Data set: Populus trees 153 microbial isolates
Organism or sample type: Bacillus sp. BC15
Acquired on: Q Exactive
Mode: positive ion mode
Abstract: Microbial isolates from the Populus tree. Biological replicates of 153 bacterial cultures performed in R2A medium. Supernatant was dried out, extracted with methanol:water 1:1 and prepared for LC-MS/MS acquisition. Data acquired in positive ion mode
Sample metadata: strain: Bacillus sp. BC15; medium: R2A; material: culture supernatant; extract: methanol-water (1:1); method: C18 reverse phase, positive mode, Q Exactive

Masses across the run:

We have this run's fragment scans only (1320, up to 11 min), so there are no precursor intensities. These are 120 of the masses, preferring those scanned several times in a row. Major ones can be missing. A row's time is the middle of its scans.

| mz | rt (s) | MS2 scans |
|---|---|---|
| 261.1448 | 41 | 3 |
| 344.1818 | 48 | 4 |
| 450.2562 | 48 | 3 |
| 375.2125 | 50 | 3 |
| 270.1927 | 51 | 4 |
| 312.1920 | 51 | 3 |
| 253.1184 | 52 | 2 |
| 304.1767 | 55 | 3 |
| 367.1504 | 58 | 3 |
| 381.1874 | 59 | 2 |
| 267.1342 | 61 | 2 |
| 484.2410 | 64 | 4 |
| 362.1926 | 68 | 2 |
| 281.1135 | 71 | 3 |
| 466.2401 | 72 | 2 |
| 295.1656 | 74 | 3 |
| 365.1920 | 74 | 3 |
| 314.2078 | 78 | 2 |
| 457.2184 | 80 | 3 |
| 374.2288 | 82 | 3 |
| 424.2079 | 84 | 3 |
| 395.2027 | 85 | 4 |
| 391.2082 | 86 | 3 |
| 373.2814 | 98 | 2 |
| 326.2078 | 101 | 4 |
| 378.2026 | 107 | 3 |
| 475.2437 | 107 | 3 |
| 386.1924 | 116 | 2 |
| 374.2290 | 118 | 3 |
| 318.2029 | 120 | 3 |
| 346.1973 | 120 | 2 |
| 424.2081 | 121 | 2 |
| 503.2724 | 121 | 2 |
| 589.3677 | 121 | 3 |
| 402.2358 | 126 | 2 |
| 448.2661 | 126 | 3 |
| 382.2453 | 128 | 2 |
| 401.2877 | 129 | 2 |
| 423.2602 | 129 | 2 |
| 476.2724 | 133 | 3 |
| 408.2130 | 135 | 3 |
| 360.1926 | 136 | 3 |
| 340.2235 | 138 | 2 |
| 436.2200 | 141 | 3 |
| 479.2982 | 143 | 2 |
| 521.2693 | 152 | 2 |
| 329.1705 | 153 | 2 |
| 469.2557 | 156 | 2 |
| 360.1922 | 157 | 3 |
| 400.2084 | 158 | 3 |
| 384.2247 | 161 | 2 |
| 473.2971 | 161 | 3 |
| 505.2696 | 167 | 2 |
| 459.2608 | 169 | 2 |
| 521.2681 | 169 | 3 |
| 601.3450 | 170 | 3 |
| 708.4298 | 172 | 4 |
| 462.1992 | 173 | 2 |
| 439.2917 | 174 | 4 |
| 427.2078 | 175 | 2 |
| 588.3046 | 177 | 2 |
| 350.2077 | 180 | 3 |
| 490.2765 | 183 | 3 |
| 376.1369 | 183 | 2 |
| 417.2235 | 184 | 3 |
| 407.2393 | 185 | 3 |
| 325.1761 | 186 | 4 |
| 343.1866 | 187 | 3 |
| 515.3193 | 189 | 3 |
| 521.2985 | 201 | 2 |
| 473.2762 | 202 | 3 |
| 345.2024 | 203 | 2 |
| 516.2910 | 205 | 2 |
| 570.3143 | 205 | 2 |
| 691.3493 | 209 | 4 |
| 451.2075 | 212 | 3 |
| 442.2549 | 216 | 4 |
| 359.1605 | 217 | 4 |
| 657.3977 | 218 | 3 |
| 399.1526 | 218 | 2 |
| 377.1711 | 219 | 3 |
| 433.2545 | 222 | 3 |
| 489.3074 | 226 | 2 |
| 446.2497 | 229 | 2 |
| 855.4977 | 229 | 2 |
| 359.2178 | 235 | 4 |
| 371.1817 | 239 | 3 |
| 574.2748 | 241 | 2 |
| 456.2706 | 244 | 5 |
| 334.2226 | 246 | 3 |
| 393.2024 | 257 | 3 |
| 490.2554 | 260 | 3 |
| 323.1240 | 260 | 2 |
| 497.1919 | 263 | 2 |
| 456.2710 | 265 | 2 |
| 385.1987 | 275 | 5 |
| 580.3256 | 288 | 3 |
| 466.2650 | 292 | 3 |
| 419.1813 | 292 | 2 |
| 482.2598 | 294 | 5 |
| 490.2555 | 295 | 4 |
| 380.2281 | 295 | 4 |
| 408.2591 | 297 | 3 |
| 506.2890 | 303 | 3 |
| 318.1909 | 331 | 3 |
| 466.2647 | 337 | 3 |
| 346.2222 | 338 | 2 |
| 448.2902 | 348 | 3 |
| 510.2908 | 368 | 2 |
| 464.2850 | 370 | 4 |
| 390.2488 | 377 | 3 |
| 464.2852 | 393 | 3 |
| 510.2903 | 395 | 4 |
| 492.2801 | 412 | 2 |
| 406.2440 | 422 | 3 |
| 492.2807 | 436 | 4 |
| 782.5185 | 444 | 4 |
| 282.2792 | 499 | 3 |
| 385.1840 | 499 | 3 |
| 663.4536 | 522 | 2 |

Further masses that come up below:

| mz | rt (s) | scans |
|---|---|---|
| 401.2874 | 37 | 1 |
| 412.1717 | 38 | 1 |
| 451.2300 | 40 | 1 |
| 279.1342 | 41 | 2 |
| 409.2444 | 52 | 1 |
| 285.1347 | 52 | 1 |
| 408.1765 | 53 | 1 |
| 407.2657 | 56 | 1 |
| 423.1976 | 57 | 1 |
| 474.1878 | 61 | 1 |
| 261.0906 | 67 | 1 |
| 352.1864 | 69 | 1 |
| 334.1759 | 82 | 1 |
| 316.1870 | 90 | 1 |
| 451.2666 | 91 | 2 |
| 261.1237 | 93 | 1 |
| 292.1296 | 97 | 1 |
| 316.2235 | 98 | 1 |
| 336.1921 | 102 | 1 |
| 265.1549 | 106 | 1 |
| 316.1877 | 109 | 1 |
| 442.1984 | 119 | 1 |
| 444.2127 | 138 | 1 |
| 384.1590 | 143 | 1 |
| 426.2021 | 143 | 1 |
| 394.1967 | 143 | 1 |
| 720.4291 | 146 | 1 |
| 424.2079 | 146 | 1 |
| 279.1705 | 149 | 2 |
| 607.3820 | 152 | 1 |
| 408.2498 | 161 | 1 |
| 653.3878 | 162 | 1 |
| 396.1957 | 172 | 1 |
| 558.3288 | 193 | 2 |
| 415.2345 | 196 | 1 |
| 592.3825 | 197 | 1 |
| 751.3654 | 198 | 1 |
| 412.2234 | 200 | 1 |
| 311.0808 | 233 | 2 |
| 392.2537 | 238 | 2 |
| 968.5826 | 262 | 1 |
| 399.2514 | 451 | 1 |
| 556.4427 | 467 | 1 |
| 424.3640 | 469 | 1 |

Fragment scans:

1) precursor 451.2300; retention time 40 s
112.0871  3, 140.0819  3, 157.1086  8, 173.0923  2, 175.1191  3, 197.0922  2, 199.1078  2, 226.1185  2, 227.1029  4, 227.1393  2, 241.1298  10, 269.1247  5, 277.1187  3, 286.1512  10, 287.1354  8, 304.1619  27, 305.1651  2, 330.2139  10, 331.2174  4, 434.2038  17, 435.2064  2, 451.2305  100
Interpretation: Tentatively Arg-Glu-Phe, NC(N)=NCCCC(N)C(=O)NC(CCC(=O)O)C(=O)NC(Cc1ccccc1)C(=O)O or a related isomer (C20H30N6O6, [M+H]+).
Peak assignments: 112.0871 C5H10N3+; 140.0819 C6H10N3O+; 157.1086 C6H13N4O+; 173.0923 C7H13N2O3+; 175.1191 C6H15N4O2+; 197.0922 C9H13N2O3+; 199.1078 C9H15N2O3+; 226.1185 C10H16N3O3+; 227.1029 C10H15N2O4+; 227.1393 C11H19N2O3+; 241.1298 C10H17N4O3+; 269.1247 C11H17N4O4+; 277.1187 C14H17N2O4+; 286.1512 C11H20N5O4+; 287.1354 C11H19N4O5+; 304.1619 C11H22N5O5+; 330.2139 C14H28N5O4+; 434.2038 C20H28N5O6+ loss of NH3; 451.2305 C20H31N6O6+ precursor
Possible structures for C20H30N6O6 [M+H]+ (probability): Arg-Glu-Phe, NC(N)=NCCCC(N)C(=O)NC(CCC(=O)O)C(=O)NC(Cc1ccccc1)C(=O)O 0.22; other 0.78

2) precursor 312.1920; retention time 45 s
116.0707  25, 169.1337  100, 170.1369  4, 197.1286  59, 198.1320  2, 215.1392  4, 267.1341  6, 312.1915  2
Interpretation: Tentatively Pro-Val-Pro, CC(C)C(NC(=O)C1CCCN1)C(=O)N1CCCC1C(=O)O or a related isomer (C15H25N3O4, [M+H]+). Class: Carboxylic acids and derivatives.
Peak assignments: 116.0707 C5H10NO2+; 169.1337 C9H17N2O+; 197.1286 C10H17N2O2+; 215.1392 C10H19N2O3+ loss of C5H7NO; 267.1341 C13H19N2O4+ loss of C2H7N; 312.1915 C15H26N3O4+ precursor
Possible structures for C15H25N3O4 [M+H]+ (probability): Pro-Val-Pro, CC(C)C(NC(=O)C1CCCN1)C(=O)N1CCCC1C(=O)O 0.45; Val-pro-pro, CC(C)C(N)C(=O)N1CCCC1C(=O)N1CCCC1C(=O)O 0.11; other 0.44

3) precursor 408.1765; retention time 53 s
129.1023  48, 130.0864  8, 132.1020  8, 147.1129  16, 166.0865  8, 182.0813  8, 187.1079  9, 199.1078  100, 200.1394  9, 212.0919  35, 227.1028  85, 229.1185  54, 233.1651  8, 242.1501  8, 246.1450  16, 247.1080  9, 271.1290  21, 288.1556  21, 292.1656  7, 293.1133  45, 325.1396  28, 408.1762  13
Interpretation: Tentatively Pro-Glu-Tyr, O=C(O)CCC(NC(=O)C1CCCN1)C(=O)NC(Cc1ccc(O)cc1)C(=O)O or a related isomer (C19H25N3O7, [M+H]+).
Peak assignments: 130.0864 C6H12NO2+; 132.1020 C6H14NO2+; 147.1129 C6H15N2O2+; 166.0865 C9H12NO2+; 182.0813 C9H12NO3+; 187.1079 C8H15N2O3+; 199.1078 C9H15N2O3+; 200.1394 C9H18N3O2+; 212.0919 C10H14NO4+; 227.1028 C10H15N2O4+; 229.1185 C10H17N2O4+; 233.1651 C14H21N2O+; 242.1501 C11H20N3O3+; 246.1450 C10H20N3O4+; 247.1080 C13H15N2O3+; 271.1290 C12H19N2O5+; 288.1556 C12H22N3O5+; 292.1656 C15H22N3O3+; 293.1133 C14H17N2O5+; 325.1396 C15H21N2O6+ loss of C4H5NO; 408.1762 C19H26N3O7+ precursor
Possible structures for C19H25N3O7 [M+H]+ (probability): Pro-Glu-Tyr, O=C(O)CCC(NC(=O)C1CCCN1)C(=O)NC(Cc1ccc(O)cc1)C(=O)O 0.27; other 0.73

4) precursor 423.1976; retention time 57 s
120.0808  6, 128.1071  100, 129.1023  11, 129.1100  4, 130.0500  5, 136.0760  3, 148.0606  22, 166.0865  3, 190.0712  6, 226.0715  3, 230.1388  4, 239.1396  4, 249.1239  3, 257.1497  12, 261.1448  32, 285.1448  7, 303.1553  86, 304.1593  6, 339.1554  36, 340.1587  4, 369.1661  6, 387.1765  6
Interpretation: Tentatively N-Fructosyl isoleucylglutamate, CCC(C)C(NCC1(O)OCC(O)C(O)C1O)C(=O)NC(CCC(=O)O)C(=O)O or a related isomer (C17H30N2O10, [M+H]+).
Peak assignments: 128.1071 C7H14NO+; 130.0500 C5H8NO3+; 148.0606 C5H10NO4+; 190.0712 C7H12NO5+; 257.1497 C12H21N2O4+; 261.1448 C11H21N2O5+; 285.1448 C13H21N2O5+; 303.1553 C13H23N2O6+; 339.1554 C16H23N2O6+; 369.1661 C17H25N2O7+ loss of 3 H2O; 387.1765 C17H27N2O8+ loss of 2 H2O

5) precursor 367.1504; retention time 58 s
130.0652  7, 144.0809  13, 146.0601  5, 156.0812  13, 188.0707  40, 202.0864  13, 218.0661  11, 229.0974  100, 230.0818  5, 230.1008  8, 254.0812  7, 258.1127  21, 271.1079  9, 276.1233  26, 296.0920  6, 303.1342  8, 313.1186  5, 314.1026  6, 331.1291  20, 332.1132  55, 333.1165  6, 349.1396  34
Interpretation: [M+H]+ of C17H22N2O7; probably 1-beta-D-Glucopyranosyl-L-tryptophan, NC(Cc1cn(C2OC(CO)C(O)C(O)C2O)c2ccccc12)C(=O)O or a near isomer.
Peak assignments: 130.0652 C9H8N+; 144.0809 C10H10N+; 146.0601 C9H8NO+; 156.0812 C11H10N+; 188.0707 C11H10NO2+; 202.0864 C12H12NO2+; 218.0661 C8H12NO6+; 229.0974 C13H13N2O2+; 230.0818 C13H12NO3+; 254.0812 C15H12NO3+; 258.1127 C15H16NO3+; 271.1079 C15H15N2O3+; 276.1233 C15H18NO4+ loss of C2H5NO3; 296.0920 C17H14NO4+; 303.1342 C16H19N2O4+ loss of CH2O2 + H2O; 313.1186 C17H17N2O4+ loss of 3 H2O; 314.1026 C17H16NO5+ loss of 2 H2O + NH3; 331.1291 C17H19N2O5+ loss of 2 H2O; 332.1132 C17H18NO6+ loss of H2O + NH3; 349.1396 C17H21N2O6+ loss of H2O

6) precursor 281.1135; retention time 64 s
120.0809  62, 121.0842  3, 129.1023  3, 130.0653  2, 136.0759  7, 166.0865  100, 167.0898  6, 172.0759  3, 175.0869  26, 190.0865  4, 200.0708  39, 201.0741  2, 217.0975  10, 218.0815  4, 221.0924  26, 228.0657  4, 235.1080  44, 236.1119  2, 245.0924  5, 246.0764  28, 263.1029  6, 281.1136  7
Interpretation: Asp-Phe, C13H16N2O5, [M+H]+, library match (level 2). SMILES C(C(=O)O)C(N)C(O)=NC(Cc1ccccc1)C(=O)O.
Peak assignments: 130.0653 C9H8N+; 166.0865 C9H12NO2+; 172.0759 C11H10NO+; 175.0869 C10H11N2O+; 190.0865 C11H12NO2+ loss of C2H5NO3; 200.0708 C12H10NO2+; 217.0975 C12H13N2O2+ loss of CH2O2 + H2O; 218.0815 C12H12NO3+ loss of CH5NO2; 221.0924 C11H13N2O3+ from *C(N)C(O)=NC(Cc1ccccc1)C(=O)O; 228.0657 C13H10NO3+ loss of 2 H2O + NH3; 235.1080 C12H15N2O3+ loss of CH2O2; 245.0924 C13H13N2O3+ loss of 2 H2O; 246.0764 C13H12NO4+ loss of H2O + NH3; 263.1029 C13H15N2O4+ loss of H2O; 281.1136 C13H17N2O5+ precursor

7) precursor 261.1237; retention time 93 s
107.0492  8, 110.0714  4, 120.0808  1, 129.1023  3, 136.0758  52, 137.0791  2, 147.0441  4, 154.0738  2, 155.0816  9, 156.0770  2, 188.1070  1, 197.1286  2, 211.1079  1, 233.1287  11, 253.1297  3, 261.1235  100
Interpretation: Tentative: cyclo(tyrosyl-prolyl) (C14H16N2O3, [M+H]+), O=C1C(Cc2ccc(O)cc2)N=C(O)C2CCCN12, or a close isomer.
Peak assignments: 107.0492 C7H7O+; 136.0758 C8H10NO+; 147.0441 C9H7O2+; 155.0816 C7H11N2O2+; 188.1070 C12H14NO+ loss of C2H3NO2; 233.1287 C13H17N2O2+ loss of CO; 261.1235 C14H17N2O3+ precursor

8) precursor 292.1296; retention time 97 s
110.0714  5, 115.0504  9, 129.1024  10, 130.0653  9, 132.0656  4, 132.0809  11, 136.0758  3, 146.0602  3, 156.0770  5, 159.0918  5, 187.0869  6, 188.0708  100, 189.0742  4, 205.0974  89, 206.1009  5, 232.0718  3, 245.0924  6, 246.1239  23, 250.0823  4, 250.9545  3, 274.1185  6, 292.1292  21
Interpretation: [M+H]+ of C14H17N3O4; probably NC(CO)C(=O)NC(Cc1c[nH]c2ccccc12)C(=O)O or a near isomer.
Peak assignments: 110.0714 C5H8N3+; 115.0504 C4H7N2O2+; 130.0653 C9H8N+; 132.0656 C5H10NO3+; 132.0809 C9H10N+; 156.0770 C6H10N3O2+; 159.0918 C10H11N2+; 187.0869 C11H11N2O+; 188.0708 C11H10NO2+; 205.0974 C11H13N2O2+ loss of C3H5NO2; 245.0924 C13H13N2O3+ loss of CH5NO; 246.1239 C13H16N3O2+ loss of CH2O2; 274.1185 C14H16N3O3+ loss of H2O; 292.1292 C14H18N3O4+ precursor

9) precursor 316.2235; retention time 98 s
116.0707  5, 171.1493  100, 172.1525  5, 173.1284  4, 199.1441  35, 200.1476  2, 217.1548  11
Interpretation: [M+H]+ of C15H29N3O4; probably CC(C)C(N)C(=O)NC(C(=O)NC(C(=O)O)C(C)C)C(C)C or a near isomer.
Peak assignments: 116.0707 C5H10NO2+; 171.1493 C9H19N2O+; 199.1441 C10H19N2O2+; 217.1548 C10H21N2O3+ loss of C5H9NO

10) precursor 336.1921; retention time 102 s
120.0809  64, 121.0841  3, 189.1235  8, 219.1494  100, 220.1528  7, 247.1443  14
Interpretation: Tentatively Phe-Val-Ala, CC(NC(=O)C(NC(=O)C(N)Cc1ccccc1)C(C)C)C(=O)O or a related isomer (C17H25N3O4, [M+H]+).
Peak assignments: 189.1235 C8H17N2O3+; 219.1494 C13H19N2O+; 247.1443 C14H19N2O2+ loss of C3H7NO2
Possible structures for C17H25N3O4 [M+H]+ (probability): Phe-Val-Ala, CC(NC(=O)C(NC(=O)C(N)Cc1ccccc1)C(C)C)C(=O)O 0.38; other 0.62

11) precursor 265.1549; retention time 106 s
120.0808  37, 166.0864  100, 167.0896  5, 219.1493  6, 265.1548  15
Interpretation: Tentatively 2-(5-aminopentanoylamino)-3-phenylpropanoic acid, NCCCCC(=O)NC(Cc1ccccc1)C(=O)O or a related isomer (C14H20N2O3, [M+H]+).
Peak assignments: 166.0864 C9H12NO2+ loss of C5H9NO; 219.1493 C13H19N2O+ loss of CH2O2; 265.1548 C14H21N2O3+ precursor
Possible structures for C14H20N2O3 [M+H]+ (probability): 2-(5-aminopentanoylamino)-3-phenylpropanoic acid, NCCCCC(=O)NC(Cc1ccccc1)C(=O)O 0.13; 2-(4-aminopentanoylamino)-3-phenylpropanoic acid, CC(N)CCC(=O)NC(Cc1ccccc1)C(=O)O 0.11; 2-[(4-amino-2-methylbutanoyl)amino]-3-phenylpropanoic acid, CC(CCN)C(=O)NC(Cc1ccccc1)C(=O)O 0.04; other 0.72

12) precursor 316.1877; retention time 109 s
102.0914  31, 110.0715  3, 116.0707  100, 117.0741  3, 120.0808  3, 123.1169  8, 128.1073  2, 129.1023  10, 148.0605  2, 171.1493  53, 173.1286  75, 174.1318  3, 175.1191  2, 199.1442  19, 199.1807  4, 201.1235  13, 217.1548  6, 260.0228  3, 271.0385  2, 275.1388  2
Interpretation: Tentatively Ile-Ser-Pro, CCC(C)C(N)C(=O)NC(CO)C(=O)N1CCCC1C(=O)O or a related isomer (C14H25N3O5, [M+H]+). Class: Carboxylic acids and derivatives.
Peak assignments: 102.0914 C5H12NO+; 116.0707 C5H10NO2+; 123.1169 C9H15+; 171.1493 C9H19N2O+; 173.1286 C8H17N2O2+; 199.1442 C10H19N2O2+; 199.1807 C11H23N2O+; 201.1235 C9H17N2O3+; 217.1548 C10H21N2O3+ loss of C4H5NO2

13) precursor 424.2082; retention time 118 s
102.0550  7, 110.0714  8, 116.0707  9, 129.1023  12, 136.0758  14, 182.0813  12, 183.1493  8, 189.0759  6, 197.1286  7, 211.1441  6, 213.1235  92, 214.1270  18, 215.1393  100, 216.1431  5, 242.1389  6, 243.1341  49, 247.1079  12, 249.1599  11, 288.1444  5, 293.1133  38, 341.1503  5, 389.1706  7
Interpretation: Tentatively Ile-Tyr-Glu, CCC(C)C(N)C(=O)NC(Cc1ccc(O)cc1)C(=O)NC(CCC(=O)O)C(=O)O or a related isomer (C20H29N3O7, [M+H]+).
Peak assignments: 102.0550 C4H8NO2+; 110.0714 C5H8N3+; 116.0707 C5H10NO2+; 136.0758 C8H10NO+; 182.0813 C9H12NO3+; 183.1493 C10H19N2O+; 189.0759 C8H13O5+; 197.1286 C10H17N2O2+; 211.1441 C11H19N2O2+; 213.1235 C10H17N2O3+; 215.1393 C10H19N2O3+; 242.1389 C12H20NO4+; 243.1341 C11H19N2O4+; 247.1079 C13H15N2O3+; 249.1599 C14H21N2O2+; 288.1444 C13H22NO6+; 293.1133 C14H17N2O5+; 341.1503 C19H21N2O4+; 389.1706 C20H25N2O6+ loss of H2O + NH3

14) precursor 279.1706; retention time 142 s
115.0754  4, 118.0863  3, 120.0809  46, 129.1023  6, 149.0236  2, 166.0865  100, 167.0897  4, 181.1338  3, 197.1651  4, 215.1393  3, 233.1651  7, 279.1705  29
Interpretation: Tentatively H-Leu-Phe-OH, CC(C)CC(N)C(=O)NC(Cc1ccccc1)C(=O)O or a related isomer (C15H22N2O3, [M+H]+). Class: Carboxylic acids and derivatives.
Peak assignments: 166.0865 C9H12NO2+; 197.1651 C11H21N2O+ loss of C4H2O2; 233.1651 C14H21N2O+ loss of CH2O2; 279.1705 C15H23N2O3+ precursor

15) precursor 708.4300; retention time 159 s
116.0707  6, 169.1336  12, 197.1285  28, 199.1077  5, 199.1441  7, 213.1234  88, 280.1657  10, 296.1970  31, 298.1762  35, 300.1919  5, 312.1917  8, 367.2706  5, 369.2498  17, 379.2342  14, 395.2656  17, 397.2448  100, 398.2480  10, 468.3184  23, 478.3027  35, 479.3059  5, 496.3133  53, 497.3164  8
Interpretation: [M+H]+ of C34H57N7O9; probably CC(C)C(NC(=O)C(NC(=O)C1CCCN1C(=O)C(N)C(C)O)C(C)C)C(=O)NC(C(=O)N1CCCC1C(=O)N1CCCC1C(=O)O)C(C)C or a near isomer. Class: Polypeptides.
Peak assignments: 116.0707 C5H10NO2+; 169.1336 C9H17N2O+; 197.1285 C10H17N2O2+; 199.1077 C9H15N2O3+; 199.1441 C10H19N2O2+; 213.1234 C10H17N2O3+; 280.1657 C14H22N3O3+; 296.1970 C15H26N3O3+; 298.1762 C14H24N3O4+; 300.1919 C14H26N3O4+; 312.1917 C15H26N3O4+; 496.3133 C24H42N5O6+

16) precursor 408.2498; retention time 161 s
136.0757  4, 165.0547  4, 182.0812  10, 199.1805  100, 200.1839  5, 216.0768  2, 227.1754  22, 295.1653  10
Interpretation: Tentatively Ile-Leu-Tyr, CCC(C)C(N)C(=O)NC(CC(C)C)C(=O)NC(Cc1ccc(O)cc1)C(=O)O or a related isomer (C21H33N3O5, [M+H]+). Class: Polypeptides.
Peak assignments: 136.0757 C8H10NO+; 182.0812 C9H12NO3+; 199.1805 C11H23N2O+; 227.1754 C12H23N2O2+; 295.1653 C15H23N2O4+

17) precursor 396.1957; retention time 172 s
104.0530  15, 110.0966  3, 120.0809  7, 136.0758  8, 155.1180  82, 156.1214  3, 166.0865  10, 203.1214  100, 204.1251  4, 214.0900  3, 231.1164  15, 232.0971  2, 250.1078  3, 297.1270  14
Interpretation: [M+H]+ of C19H29N3O4S; probably Val-Met-Phe, CSCCC(NC(=O)C(N)C(C)C)C(=O)NC(Cc1ccccc1)C(=O)O or a near isomer. Class: Polypeptides.
Peak assignments: 104.0530 C4H10NS+; 136.0758 C8H10NO+; 155.1180 C8H15N2O+; 166.0865 C9H12NO2+; 203.1214 C9H19N2OS+; 297.1270 C14H21N2O3S+ loss of C5H9NO

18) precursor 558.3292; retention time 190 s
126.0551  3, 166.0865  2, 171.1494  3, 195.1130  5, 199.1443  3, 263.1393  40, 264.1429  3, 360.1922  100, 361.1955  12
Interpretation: [M+H]+ of C29H43N5O6; probably CC(C)C(N)C(=O)NC(C(=O)N1CCCC1C(=O)N1CCCC1C(=O)NC(Cc1ccccc1)C(=O)O)C(C)C or a near isomer. Class: Polypeptides.
Peak assignments: 195.1130 C10H15N2O2+; 263.1393 C14H19N2O3+; 360.1922 C19H26N3O4+

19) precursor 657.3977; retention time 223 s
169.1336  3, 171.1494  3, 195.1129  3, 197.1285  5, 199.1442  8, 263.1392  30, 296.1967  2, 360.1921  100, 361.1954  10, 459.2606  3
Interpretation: [M+H]+ of C34H52N6O7; probably CC(C)C(N)C(=O)NC(C(=O)NC(C(=O)N1CCCC1C(=O)N1CCCC1C(=O)NC(Cc1ccccc1)C(=O)O)C(C)C)C(C)C or a near isomer. Class: Polypeptides.
Peak assignments: 197.1285 C10H17N2O2+; 199.1442 C10H19N2O2+; 263.1392 C14H19N2O3+; 360.1921 C19H26N3O4+

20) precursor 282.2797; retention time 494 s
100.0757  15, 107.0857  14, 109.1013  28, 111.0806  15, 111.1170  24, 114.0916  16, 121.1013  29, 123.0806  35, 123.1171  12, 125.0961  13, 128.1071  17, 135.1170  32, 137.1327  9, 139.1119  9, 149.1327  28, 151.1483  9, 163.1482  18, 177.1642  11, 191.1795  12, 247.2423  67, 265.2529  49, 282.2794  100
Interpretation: A weak lead: FA 18:1 amide, C18H35NO, [M+H]+.
Peak assignments: 100.0757 C5H10NO+; 107.0857 C8H11+; 109.1013 C8H13+; 111.0806 C7H11O+; 111.1170 C8H15+; 114.0916 C6H12NO+; 121.1013 C9H13+; 123.0806 C8H11O+; 123.1171 C9H15+; 125.0961 C8H13O+; 128.1071 C7H14NO+; 135.1170 C10H15+; 137.1327 C10H17+; 139.1119 C9H15O+; 149.1327 C11H17+; 151.1483 C11H19+; 247.2423 C18H31+ loss of H2O + NH3; 265.2529 C18H33O+ loss of NH3; 282.2794 C18H36NO+ precursor

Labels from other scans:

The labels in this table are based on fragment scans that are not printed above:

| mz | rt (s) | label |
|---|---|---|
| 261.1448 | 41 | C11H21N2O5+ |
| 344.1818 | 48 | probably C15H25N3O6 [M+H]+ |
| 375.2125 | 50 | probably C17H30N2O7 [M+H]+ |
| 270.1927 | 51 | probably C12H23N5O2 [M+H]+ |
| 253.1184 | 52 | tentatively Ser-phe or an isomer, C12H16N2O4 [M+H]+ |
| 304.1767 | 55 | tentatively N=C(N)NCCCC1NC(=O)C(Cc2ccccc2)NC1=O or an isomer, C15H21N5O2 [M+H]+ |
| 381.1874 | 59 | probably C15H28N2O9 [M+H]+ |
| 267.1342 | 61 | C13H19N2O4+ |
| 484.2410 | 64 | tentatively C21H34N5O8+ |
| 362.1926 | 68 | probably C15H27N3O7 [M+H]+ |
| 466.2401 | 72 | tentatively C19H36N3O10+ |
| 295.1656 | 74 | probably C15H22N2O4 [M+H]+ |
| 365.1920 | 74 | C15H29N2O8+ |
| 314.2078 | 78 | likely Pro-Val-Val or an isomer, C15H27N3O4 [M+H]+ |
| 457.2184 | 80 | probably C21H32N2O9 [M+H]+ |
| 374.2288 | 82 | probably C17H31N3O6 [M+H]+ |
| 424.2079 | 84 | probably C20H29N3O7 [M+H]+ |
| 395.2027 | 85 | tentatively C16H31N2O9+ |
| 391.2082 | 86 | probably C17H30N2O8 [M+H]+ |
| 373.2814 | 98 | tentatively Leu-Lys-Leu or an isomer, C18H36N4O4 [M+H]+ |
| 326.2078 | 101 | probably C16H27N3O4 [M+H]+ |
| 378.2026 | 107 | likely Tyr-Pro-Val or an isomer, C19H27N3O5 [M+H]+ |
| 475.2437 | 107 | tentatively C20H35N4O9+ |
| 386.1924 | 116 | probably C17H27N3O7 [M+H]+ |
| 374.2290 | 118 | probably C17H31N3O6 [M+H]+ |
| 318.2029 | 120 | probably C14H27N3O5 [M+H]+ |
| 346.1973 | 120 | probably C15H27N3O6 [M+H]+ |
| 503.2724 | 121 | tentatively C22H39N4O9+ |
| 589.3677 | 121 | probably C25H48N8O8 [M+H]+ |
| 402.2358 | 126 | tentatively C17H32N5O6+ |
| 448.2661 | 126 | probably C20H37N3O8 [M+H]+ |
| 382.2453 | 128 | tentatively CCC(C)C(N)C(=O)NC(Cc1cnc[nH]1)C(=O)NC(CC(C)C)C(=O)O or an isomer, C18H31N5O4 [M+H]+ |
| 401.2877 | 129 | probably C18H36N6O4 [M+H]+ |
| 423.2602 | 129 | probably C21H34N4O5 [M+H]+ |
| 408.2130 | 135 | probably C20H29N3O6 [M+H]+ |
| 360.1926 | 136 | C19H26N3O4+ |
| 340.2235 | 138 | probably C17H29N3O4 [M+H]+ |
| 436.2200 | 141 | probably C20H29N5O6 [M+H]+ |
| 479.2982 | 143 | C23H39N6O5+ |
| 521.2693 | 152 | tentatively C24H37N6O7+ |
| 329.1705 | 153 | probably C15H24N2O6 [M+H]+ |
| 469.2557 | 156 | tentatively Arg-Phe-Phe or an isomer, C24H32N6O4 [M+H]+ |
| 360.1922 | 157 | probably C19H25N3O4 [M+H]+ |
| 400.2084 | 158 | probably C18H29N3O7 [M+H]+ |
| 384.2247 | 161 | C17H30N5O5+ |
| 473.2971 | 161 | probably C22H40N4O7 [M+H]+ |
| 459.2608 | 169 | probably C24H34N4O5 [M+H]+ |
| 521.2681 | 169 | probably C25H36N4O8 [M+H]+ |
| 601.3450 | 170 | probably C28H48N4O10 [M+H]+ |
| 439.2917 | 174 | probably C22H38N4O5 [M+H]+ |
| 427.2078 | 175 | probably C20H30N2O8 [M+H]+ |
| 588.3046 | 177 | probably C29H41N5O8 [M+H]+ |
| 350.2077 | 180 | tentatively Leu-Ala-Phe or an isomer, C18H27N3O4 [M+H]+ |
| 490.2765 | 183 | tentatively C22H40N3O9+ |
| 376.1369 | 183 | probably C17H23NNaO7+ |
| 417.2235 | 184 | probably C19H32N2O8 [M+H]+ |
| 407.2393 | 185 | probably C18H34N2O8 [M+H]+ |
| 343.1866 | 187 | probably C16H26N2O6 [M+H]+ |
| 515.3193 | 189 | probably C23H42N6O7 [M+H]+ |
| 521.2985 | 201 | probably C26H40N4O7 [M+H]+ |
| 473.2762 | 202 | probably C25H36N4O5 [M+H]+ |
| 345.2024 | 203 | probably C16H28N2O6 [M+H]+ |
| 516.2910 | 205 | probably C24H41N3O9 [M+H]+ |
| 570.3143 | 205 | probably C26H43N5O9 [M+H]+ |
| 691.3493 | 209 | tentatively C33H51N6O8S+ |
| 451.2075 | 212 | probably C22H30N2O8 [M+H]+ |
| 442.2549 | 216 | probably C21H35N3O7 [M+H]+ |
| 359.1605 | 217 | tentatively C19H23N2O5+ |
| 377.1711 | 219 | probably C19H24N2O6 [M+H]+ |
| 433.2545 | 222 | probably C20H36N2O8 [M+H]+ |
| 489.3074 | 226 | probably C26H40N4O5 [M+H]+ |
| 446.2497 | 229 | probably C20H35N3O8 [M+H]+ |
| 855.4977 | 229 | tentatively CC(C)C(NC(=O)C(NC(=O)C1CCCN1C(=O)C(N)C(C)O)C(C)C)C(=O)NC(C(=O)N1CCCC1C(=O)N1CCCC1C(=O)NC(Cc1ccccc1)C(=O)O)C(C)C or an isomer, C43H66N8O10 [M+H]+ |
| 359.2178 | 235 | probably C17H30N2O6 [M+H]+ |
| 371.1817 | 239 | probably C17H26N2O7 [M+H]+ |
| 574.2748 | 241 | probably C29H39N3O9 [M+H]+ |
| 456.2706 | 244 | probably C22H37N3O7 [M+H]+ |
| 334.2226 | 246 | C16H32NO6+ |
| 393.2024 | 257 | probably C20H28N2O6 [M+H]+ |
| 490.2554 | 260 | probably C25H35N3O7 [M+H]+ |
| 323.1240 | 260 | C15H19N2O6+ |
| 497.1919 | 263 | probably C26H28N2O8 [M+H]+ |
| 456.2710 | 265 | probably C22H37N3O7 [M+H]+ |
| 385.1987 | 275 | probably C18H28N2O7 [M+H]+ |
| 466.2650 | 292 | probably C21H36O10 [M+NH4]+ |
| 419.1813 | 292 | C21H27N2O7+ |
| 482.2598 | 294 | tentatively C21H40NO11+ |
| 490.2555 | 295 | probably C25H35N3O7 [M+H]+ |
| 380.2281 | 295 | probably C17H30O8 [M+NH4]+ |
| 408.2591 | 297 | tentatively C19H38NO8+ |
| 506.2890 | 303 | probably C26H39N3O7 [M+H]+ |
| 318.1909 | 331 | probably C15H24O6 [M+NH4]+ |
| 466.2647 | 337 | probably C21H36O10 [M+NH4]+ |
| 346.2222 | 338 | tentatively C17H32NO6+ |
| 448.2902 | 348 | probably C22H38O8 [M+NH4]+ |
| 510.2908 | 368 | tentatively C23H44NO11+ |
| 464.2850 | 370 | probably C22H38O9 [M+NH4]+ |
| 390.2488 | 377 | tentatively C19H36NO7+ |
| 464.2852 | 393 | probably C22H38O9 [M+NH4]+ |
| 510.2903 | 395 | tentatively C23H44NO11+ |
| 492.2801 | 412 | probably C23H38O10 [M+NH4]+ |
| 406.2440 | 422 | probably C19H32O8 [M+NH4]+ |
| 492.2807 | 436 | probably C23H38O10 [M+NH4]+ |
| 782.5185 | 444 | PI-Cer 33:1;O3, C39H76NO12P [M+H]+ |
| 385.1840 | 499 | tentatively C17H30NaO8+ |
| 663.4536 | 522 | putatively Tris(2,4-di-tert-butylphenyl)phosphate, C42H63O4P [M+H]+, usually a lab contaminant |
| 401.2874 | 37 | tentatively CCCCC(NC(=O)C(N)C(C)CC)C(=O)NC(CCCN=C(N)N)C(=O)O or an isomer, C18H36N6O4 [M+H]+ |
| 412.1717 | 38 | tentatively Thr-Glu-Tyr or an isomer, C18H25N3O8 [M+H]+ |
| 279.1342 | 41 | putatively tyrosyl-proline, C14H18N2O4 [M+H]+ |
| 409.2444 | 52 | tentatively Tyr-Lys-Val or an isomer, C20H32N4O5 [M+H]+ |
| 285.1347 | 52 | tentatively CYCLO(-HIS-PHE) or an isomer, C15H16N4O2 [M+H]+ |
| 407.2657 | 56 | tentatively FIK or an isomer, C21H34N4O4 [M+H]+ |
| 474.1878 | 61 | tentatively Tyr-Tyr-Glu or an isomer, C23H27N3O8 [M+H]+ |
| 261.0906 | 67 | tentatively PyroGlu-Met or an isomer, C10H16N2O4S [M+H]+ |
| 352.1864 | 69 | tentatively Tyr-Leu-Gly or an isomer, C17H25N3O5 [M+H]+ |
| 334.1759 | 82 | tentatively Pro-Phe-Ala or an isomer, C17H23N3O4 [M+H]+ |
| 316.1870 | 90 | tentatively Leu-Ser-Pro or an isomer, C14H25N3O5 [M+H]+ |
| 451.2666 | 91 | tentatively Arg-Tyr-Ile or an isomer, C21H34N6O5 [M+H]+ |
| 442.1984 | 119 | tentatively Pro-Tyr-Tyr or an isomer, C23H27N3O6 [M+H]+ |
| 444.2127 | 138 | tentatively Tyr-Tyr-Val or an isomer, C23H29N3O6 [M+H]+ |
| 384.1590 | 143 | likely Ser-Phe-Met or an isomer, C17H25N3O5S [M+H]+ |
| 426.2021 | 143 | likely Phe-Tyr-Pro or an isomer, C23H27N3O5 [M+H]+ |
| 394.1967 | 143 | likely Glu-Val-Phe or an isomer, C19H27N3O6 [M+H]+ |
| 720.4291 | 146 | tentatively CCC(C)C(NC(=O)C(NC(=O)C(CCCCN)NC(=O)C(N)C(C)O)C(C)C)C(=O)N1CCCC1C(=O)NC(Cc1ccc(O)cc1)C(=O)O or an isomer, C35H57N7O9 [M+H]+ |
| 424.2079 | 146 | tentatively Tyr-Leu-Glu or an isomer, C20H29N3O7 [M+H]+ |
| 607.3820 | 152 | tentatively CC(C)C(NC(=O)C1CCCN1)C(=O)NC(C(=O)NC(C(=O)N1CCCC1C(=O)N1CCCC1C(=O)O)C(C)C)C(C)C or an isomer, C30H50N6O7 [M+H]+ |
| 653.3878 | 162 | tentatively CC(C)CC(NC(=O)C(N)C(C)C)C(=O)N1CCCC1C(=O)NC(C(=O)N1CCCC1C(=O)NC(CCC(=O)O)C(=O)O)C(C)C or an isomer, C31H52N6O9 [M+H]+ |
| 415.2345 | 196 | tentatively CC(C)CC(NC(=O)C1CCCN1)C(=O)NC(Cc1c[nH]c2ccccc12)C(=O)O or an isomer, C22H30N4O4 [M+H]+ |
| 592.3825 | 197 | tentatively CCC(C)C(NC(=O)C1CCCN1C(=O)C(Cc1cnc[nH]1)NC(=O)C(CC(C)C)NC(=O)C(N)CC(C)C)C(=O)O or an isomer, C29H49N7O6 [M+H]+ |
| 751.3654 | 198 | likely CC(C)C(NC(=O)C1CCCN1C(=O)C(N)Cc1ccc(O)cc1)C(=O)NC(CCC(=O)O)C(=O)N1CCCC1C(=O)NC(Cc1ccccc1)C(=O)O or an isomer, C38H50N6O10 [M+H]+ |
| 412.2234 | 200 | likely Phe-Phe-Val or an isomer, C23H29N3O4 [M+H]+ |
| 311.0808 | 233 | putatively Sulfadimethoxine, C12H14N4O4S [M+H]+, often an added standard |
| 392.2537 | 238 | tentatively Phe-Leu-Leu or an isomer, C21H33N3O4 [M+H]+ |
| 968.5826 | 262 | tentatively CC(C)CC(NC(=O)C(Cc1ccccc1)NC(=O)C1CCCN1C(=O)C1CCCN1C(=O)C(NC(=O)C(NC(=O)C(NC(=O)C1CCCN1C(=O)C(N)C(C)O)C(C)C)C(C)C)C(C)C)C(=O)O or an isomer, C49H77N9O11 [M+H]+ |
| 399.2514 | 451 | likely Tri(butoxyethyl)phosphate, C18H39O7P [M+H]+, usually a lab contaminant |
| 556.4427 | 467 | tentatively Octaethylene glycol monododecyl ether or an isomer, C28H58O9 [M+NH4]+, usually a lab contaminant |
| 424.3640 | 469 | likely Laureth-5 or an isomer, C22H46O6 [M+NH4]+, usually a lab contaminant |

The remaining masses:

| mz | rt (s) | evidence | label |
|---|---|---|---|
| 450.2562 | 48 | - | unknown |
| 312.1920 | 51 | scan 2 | tentatively Pro-Val-Pro or an isomer, C15H25N3O4 [M+H]+ |
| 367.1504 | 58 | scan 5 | likely 1-beta-D-Glucopyranosyl-L-tryptophan or an isomer, C17H22N2O7 [M+H]+ |
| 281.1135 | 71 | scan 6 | putatively Asp-Phe, C13H16N2O5 [M+H]+ |
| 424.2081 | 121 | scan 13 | tentatively Ile-Tyr-Glu or an isomer, C20H29N3O7 [M+H]+ |
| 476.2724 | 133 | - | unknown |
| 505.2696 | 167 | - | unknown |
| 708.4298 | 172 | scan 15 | likely CC(C)C(NC(=O)C(NC(=O)C1CCCN1C(=O)C(N)C(C)O)C(C)C)C(=O)NC(C(=O)N1CCCC1C(=O)N1CCCC1C(=O)O)C(C)C or an isomer, C34H57N7O9 [M+H]+ |
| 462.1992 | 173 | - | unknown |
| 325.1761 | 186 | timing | probably [M+H-H2O]+ of the molecule that gives 343.1866 (C16H26N2O6) |
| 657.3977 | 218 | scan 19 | likely CC(C)C(N)C(=O)NC(C(=O)NC(C(=O)N1CCCC1C(=O)N1CCCC1C(=O)NC(Cc1ccccc1)C(=O)O)C(C)C)C(C)C or an isomer, C34H52N6O7 [M+H]+ |
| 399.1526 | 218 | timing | probably [M+Na]+ of the molecule that gives 377.1711 (C19H24N2O6) |
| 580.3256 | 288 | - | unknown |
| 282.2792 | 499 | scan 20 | tentatively FA 18:1 amide, C18H35NO [M+H]+, usually a lab contaminant |
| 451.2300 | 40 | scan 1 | tentatively Arg-Glu-Phe or an isomer, C20H30N6O6 [M+H]+ |
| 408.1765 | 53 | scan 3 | tentatively Pro-Glu-Tyr or an isomer, C19H25N3O7 [M+H]+ |
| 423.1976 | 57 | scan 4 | tentatively N-Fructosyl isoleucylglutamate or an isomer, C17H30N2O10 [M+H]+ |
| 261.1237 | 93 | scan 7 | tentatively cyclo(tyrosyl-prolyl) or an isomer, C14H16N2O3 [M+H]+ |
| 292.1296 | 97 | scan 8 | likely NC(CO)C(=O)NC(Cc1c[nH]c2ccccc12)C(=O)O or an isomer, C14H17N3O4 [M+H]+ |
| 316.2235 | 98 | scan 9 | likely CC(C)C(N)C(=O)NC(C(=O)NC(C(=O)O)C(C)C)C(C)C or an isomer, C15H29N3O4 [M+H]+ |
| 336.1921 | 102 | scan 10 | tentatively Phe-Val-Ala or an isomer, C17H25N3O4 [M+H]+ |
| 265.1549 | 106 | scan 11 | tentatively 2-(5-aminopentanoylamino)-3-phenylpropanoic acid or an isomer, C14H20N2O3 [M+H]+ |
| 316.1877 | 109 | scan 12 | tentatively Ile-Ser-Pro or an isomer, C14H25N3O5 [M+H]+ |
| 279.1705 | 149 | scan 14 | tentatively H-Leu-Phe-OH or an isomer, C15H22N2O3 [M+H]+ |
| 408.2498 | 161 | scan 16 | tentatively Ile-Leu-Tyr or an isomer, C21H33N3O5 [M+H]+ |
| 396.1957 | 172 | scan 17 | likely Val-Met-Phe or an isomer, C19H29N3O4S [M+H]+ |
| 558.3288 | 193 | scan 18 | likely CC(C)C(N)C(=O)NC(C(=O)N1CCCC1C(=O)N1CCCC1C(=O)NC(Cc1ccccc1)C(=O)O)C(C)C or an isomer, C29H43N5O6 [M+H]+ |

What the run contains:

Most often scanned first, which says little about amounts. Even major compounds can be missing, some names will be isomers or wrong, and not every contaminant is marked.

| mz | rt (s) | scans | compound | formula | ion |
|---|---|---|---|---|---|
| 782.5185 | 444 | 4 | PI-Cer 33:1;O3 | C39H76NO12P | [M+H]+ |
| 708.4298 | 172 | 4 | likely CC(C)C(NC(=O)C(NC(=O)C1CCCN1C(=O)C(N)C(C)O)C(C)C)C(=O)NC(C(=O)N1CCCC1C(=O)N1CCCC1C(=O)O)C(C)C or an isomer | C34H57N7O9 | [M+H]+ |
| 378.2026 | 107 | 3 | likely Tyr-Pro-Val or an isomer | C19H27N3O5 | [M+H]+ |
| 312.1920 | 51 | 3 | tentatively Pro-Val-Pro or an isomer | C15H25N3O4 | [M+H]+ |
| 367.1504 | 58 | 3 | likely 1-beta-D-Glucopyranosyl-L-tryptophan or an isomer | C17H22N2O7 | [M+H]+ |
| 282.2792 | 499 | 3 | tentatively FA 18:1 amide, usually a lab contaminant | C18H35NO | [M+H]+ |
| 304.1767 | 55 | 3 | tentatively N=C(N)NCCCC1NC(=O)C(Cc2ccccc2)NC1=O or an isomer | C15H21N5O2 | [M+H]+ |
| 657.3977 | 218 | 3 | likely CC(C)C(N)C(=O)NC(C(=O)NC(C(=O)N1CCCC1C(=O)N1CCCC1C(=O)NC(Cc1ccccc1)C(=O)O)C(C)C)C(C)C or an isomer | C34H52N6O7 | [M+H]+ |
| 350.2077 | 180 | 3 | tentatively Leu-Ala-Phe or an isomer | C18H27N3O4 | [M+H]+ |
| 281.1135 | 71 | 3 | putatively Asp-Phe | C13H16N2O5 | [M+H]+ |
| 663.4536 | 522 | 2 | putatively Tris(2,4-di-tert-butylphenyl)phosphate, usually a lab contaminant | C42H63O4P | [M+H]+ |
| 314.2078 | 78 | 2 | likely Pro-Val-Val or an isomer | C15H27N3O4 | [M+H]+ |
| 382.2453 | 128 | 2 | tentatively CCC(C)C(N)C(=O)NC(Cc1cnc[nH]1)C(=O)NC(CC(C)C)C(=O)O or an isomer | C18H31N5O4 | [M+H]+ |
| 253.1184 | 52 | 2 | tentatively Ser-phe or an isomer | C12H16N2O4 | [M+H]+ |
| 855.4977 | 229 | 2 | tentatively CC(C)C(NC(=O)C(NC(=O)C1CCCN1C(=O)C(N)C(C)O)C(C)C)C(=O)NC(C(=O)N1CCCC1C(=O)N1CCCC1C(=O)NC(Cc1ccccc1)C(=O)O)C(C)C or an isomer | C43H66N8O10 | [M+H]+ |
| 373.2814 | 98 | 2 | tentatively Leu-Lys-Leu or an isomer | C18H36N4O4 | [M+H]+ |
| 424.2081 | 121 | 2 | tentatively Ile-Tyr-Glu or an isomer | C20H29N3O7 | [M+H]+ |
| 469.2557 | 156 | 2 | tentatively Arg-Phe-Phe or an isomer | C24H32N6O4 | [M+H]+ |
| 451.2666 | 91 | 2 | tentatively Arg-Tyr-Ile or an isomer | C21H34N6O5 | [M+H]+ |
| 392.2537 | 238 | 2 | tentatively Phe-Leu-Leu or an isomer | C21H33N3O4 | [M+H]+ |
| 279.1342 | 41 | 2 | putatively tyrosyl-proline | C14H18N2O4 | [M+H]+ |
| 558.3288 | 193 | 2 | likely CC(C)C(N)C(=O)NC(C(=O)N1CCCC1C(=O)N1CCCC1C(=O)NC(Cc1ccccc1)C(=O)O)C(C)C or an isomer | C29H43N5O6 | [M+H]+ |
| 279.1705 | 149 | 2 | tentatively H-Leu-Phe-OH or an isomer | C15H22N2O3 | [M+H]+ |
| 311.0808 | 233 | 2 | putatively Sulfadimethoxine, often an added standard | C12H14N4O4S | [M+H]+ |
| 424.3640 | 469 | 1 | likely Laureth-5 or an isomer, usually a lab contaminant | C22H46O6 | [M+NH4]+ |
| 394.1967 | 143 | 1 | likely Glu-Val-Phe or an isomer | C19H27N3O6 | [M+H]+ |
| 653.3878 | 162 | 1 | tentatively CC(C)CC(NC(=O)C(N)C(C)C)C(=O)N1CCCC1C(=O)NC(C(=O)N1CCCC1C(=O)NC(CCC(=O)O)C(=O)O)C(C)C or an isomer | C31H52N6O9 | [M+H]+ |
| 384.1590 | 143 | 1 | likely Ser-Phe-Met or an isomer | C17H25N3O5S | [M+H]+ |
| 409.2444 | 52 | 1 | tentatively Tyr-Lys-Val or an isomer | C20H32N4O5 | [M+H]+ |
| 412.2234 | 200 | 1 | likely Phe-Phe-Val or an isomer | C23H29N3O4 | [M+H]+ |
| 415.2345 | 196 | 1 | tentatively CC(C)CC(NC(=O)C1CCCN1)C(=O)NC(Cc1c[nH]c2ccccc12)C(=O)O or an isomer | C22H30N4O4 | [M+H]+ |
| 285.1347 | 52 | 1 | tentatively CYCLO(-HIS-PHE) or an isomer | C15H16N4O2 | [M+H]+ |
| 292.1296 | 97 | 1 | likely NC(CO)C(=O)NC(Cc1c[nH]c2ccccc12)C(=O)O or an isomer | C14H17N3O4 | [M+H]+ |
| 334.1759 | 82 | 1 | tentatively Pro-Phe-Ala or an isomer | C17H23N3O4 | [M+H]+ |
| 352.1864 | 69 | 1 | tentatively Tyr-Leu-Gly or an isomer | C17H25N3O5 | [M+H]+ |
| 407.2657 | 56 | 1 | tentatively FIK or an isomer | C21H34N4O4 | [M+H]+ |
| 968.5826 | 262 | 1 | tentatively CC(C)CC(NC(=O)C(Cc1ccccc1)NC(=O)C1CCCN1C(=O)C1CCCN1C(=O)C(NC(=O)C(NC(=O)C(NC(=O)C1CCCN1C(=O)C(N)C(C)O)C(C)C)C(C)C)C(C)C)C(=O)O or an isomer | C49H77N9O11 | [M+H]+ |
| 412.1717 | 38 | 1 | tentatively Thr-Glu-Tyr or an isomer | C18H25N3O8 | [M+H]+ |
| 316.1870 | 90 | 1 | tentatively Leu-Ser-Pro or an isomer | C14H25N3O5 | [M+H]+ |
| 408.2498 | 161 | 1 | tentatively Ile-Leu-Tyr or an isomer | C21H33N3O5 | [M+H]+ |
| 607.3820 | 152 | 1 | tentatively CC(C)C(NC(=O)C1CCCN1)C(=O)NC(C(=O)NC(C(=O)N1CCCC1C(=O)N1CCCC1C(=O)O)C(C)C)C(C)C or an isomer | C30H50N6O7 | [M+H]+ |
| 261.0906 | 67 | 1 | tentatively PyroGlu-Met or an isomer | C10H16N2O4S | [M+H]+ |
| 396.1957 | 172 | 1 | likely Val-Met-Phe or an isomer | C19H29N3O4S | [M+H]+ |
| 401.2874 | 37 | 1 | tentatively CCCCC(NC(=O)C(N)C(C)CC)C(=O)NC(CCCN=C(N)N)C(=O)O or an isomer | C18H36N6O4 | [M+H]+ |
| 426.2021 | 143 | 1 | likely Phe-Tyr-Pro or an isomer | C23H27N3O5 | [M+H]+ |
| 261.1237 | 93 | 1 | tentatively cyclo(tyrosyl-prolyl) or an isomer | C14H16N2O3 | [M+H]+ |
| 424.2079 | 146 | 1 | tentatively Tyr-Leu-Glu or an isomer | C20H29N3O7 | [M+H]+ |
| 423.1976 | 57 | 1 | tentatively N-Fructosyl isoleucylglutamate or an isomer | C17H30N2O10 | [M+H]+ |
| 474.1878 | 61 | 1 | tentatively Tyr-Tyr-Glu or an isomer | C23H27N3O8 | [M+H]+ |
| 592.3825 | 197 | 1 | tentatively CCC(C)C(NC(=O)C1CCCN1C(=O)C(Cc1cnc[nH]1)NC(=O)C(CC(C)C)NC(=O)C(N)CC(C)C)C(=O)O or an isomer | C29H49N7O6 | [M+H]+ |
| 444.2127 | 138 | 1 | tentatively Tyr-Tyr-Val or an isomer | C23H29N3O6 | [M+H]+ |
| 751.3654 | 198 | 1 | likely CC(C)C(NC(=O)C1CCCN1C(=O)C(N)Cc1ccc(O)cc1)C(=O)NC(CCC(=O)O)C(=O)N1CCCC1C(=O)NC(Cc1ccccc1)C(=O)O or an isomer | C38H50N6O10 | [M+H]+ |
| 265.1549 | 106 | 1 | tentatively 2-(5-aminopentanoylamino)-3-phenylpropanoic acid or an isomer | C14H20N2O3 | [M+H]+ |
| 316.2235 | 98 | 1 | likely CC(C)C(N)C(=O)NC(C(=O)NC(C(=O)O)C(C)C)C(C)C or an isomer | C15H29N3O4 | [M+H]+ |
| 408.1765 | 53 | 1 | tentatively Pro-Glu-Tyr or an isomer | C19H25N3O7 | [M+H]+ |
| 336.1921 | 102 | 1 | tentatively Phe-Val-Ala or an isomer | C17H25N3O4 | [M+H]+ |
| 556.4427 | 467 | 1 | tentatively Octaethylene glycol monododecyl ether or an isomer, usually a lab contaminant | C28H58O9 | [M+NH4]+ |
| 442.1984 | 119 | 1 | tentatively Pro-Tyr-Tyr or an isomer | C23H27N3O6 | [M+H]+ |
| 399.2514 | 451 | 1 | likely Tri(butoxyethyl)phosphate, usually a lab contaminant | C18H39O7P | [M+H]+ |
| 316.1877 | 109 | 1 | tentatively Ile-Ser-Pro or an isomer | C14H25N3O5 | [M+H]+ |
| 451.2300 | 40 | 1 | tentatively Arg-Glu-Phe or an isomer | C20H30N6O6 | [M+H]+ |
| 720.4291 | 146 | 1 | tentatively CCC(C)C(NC(=O)C(NC(=O)C(CCCCN)NC(=O)C(N)C(C)O)C(C)C)C(=O)N1CCCC1C(=O)NC(Cc1ccc(O)cc1)C(=O)O or an isomer | C35H57N7O9 | [M+H]+ |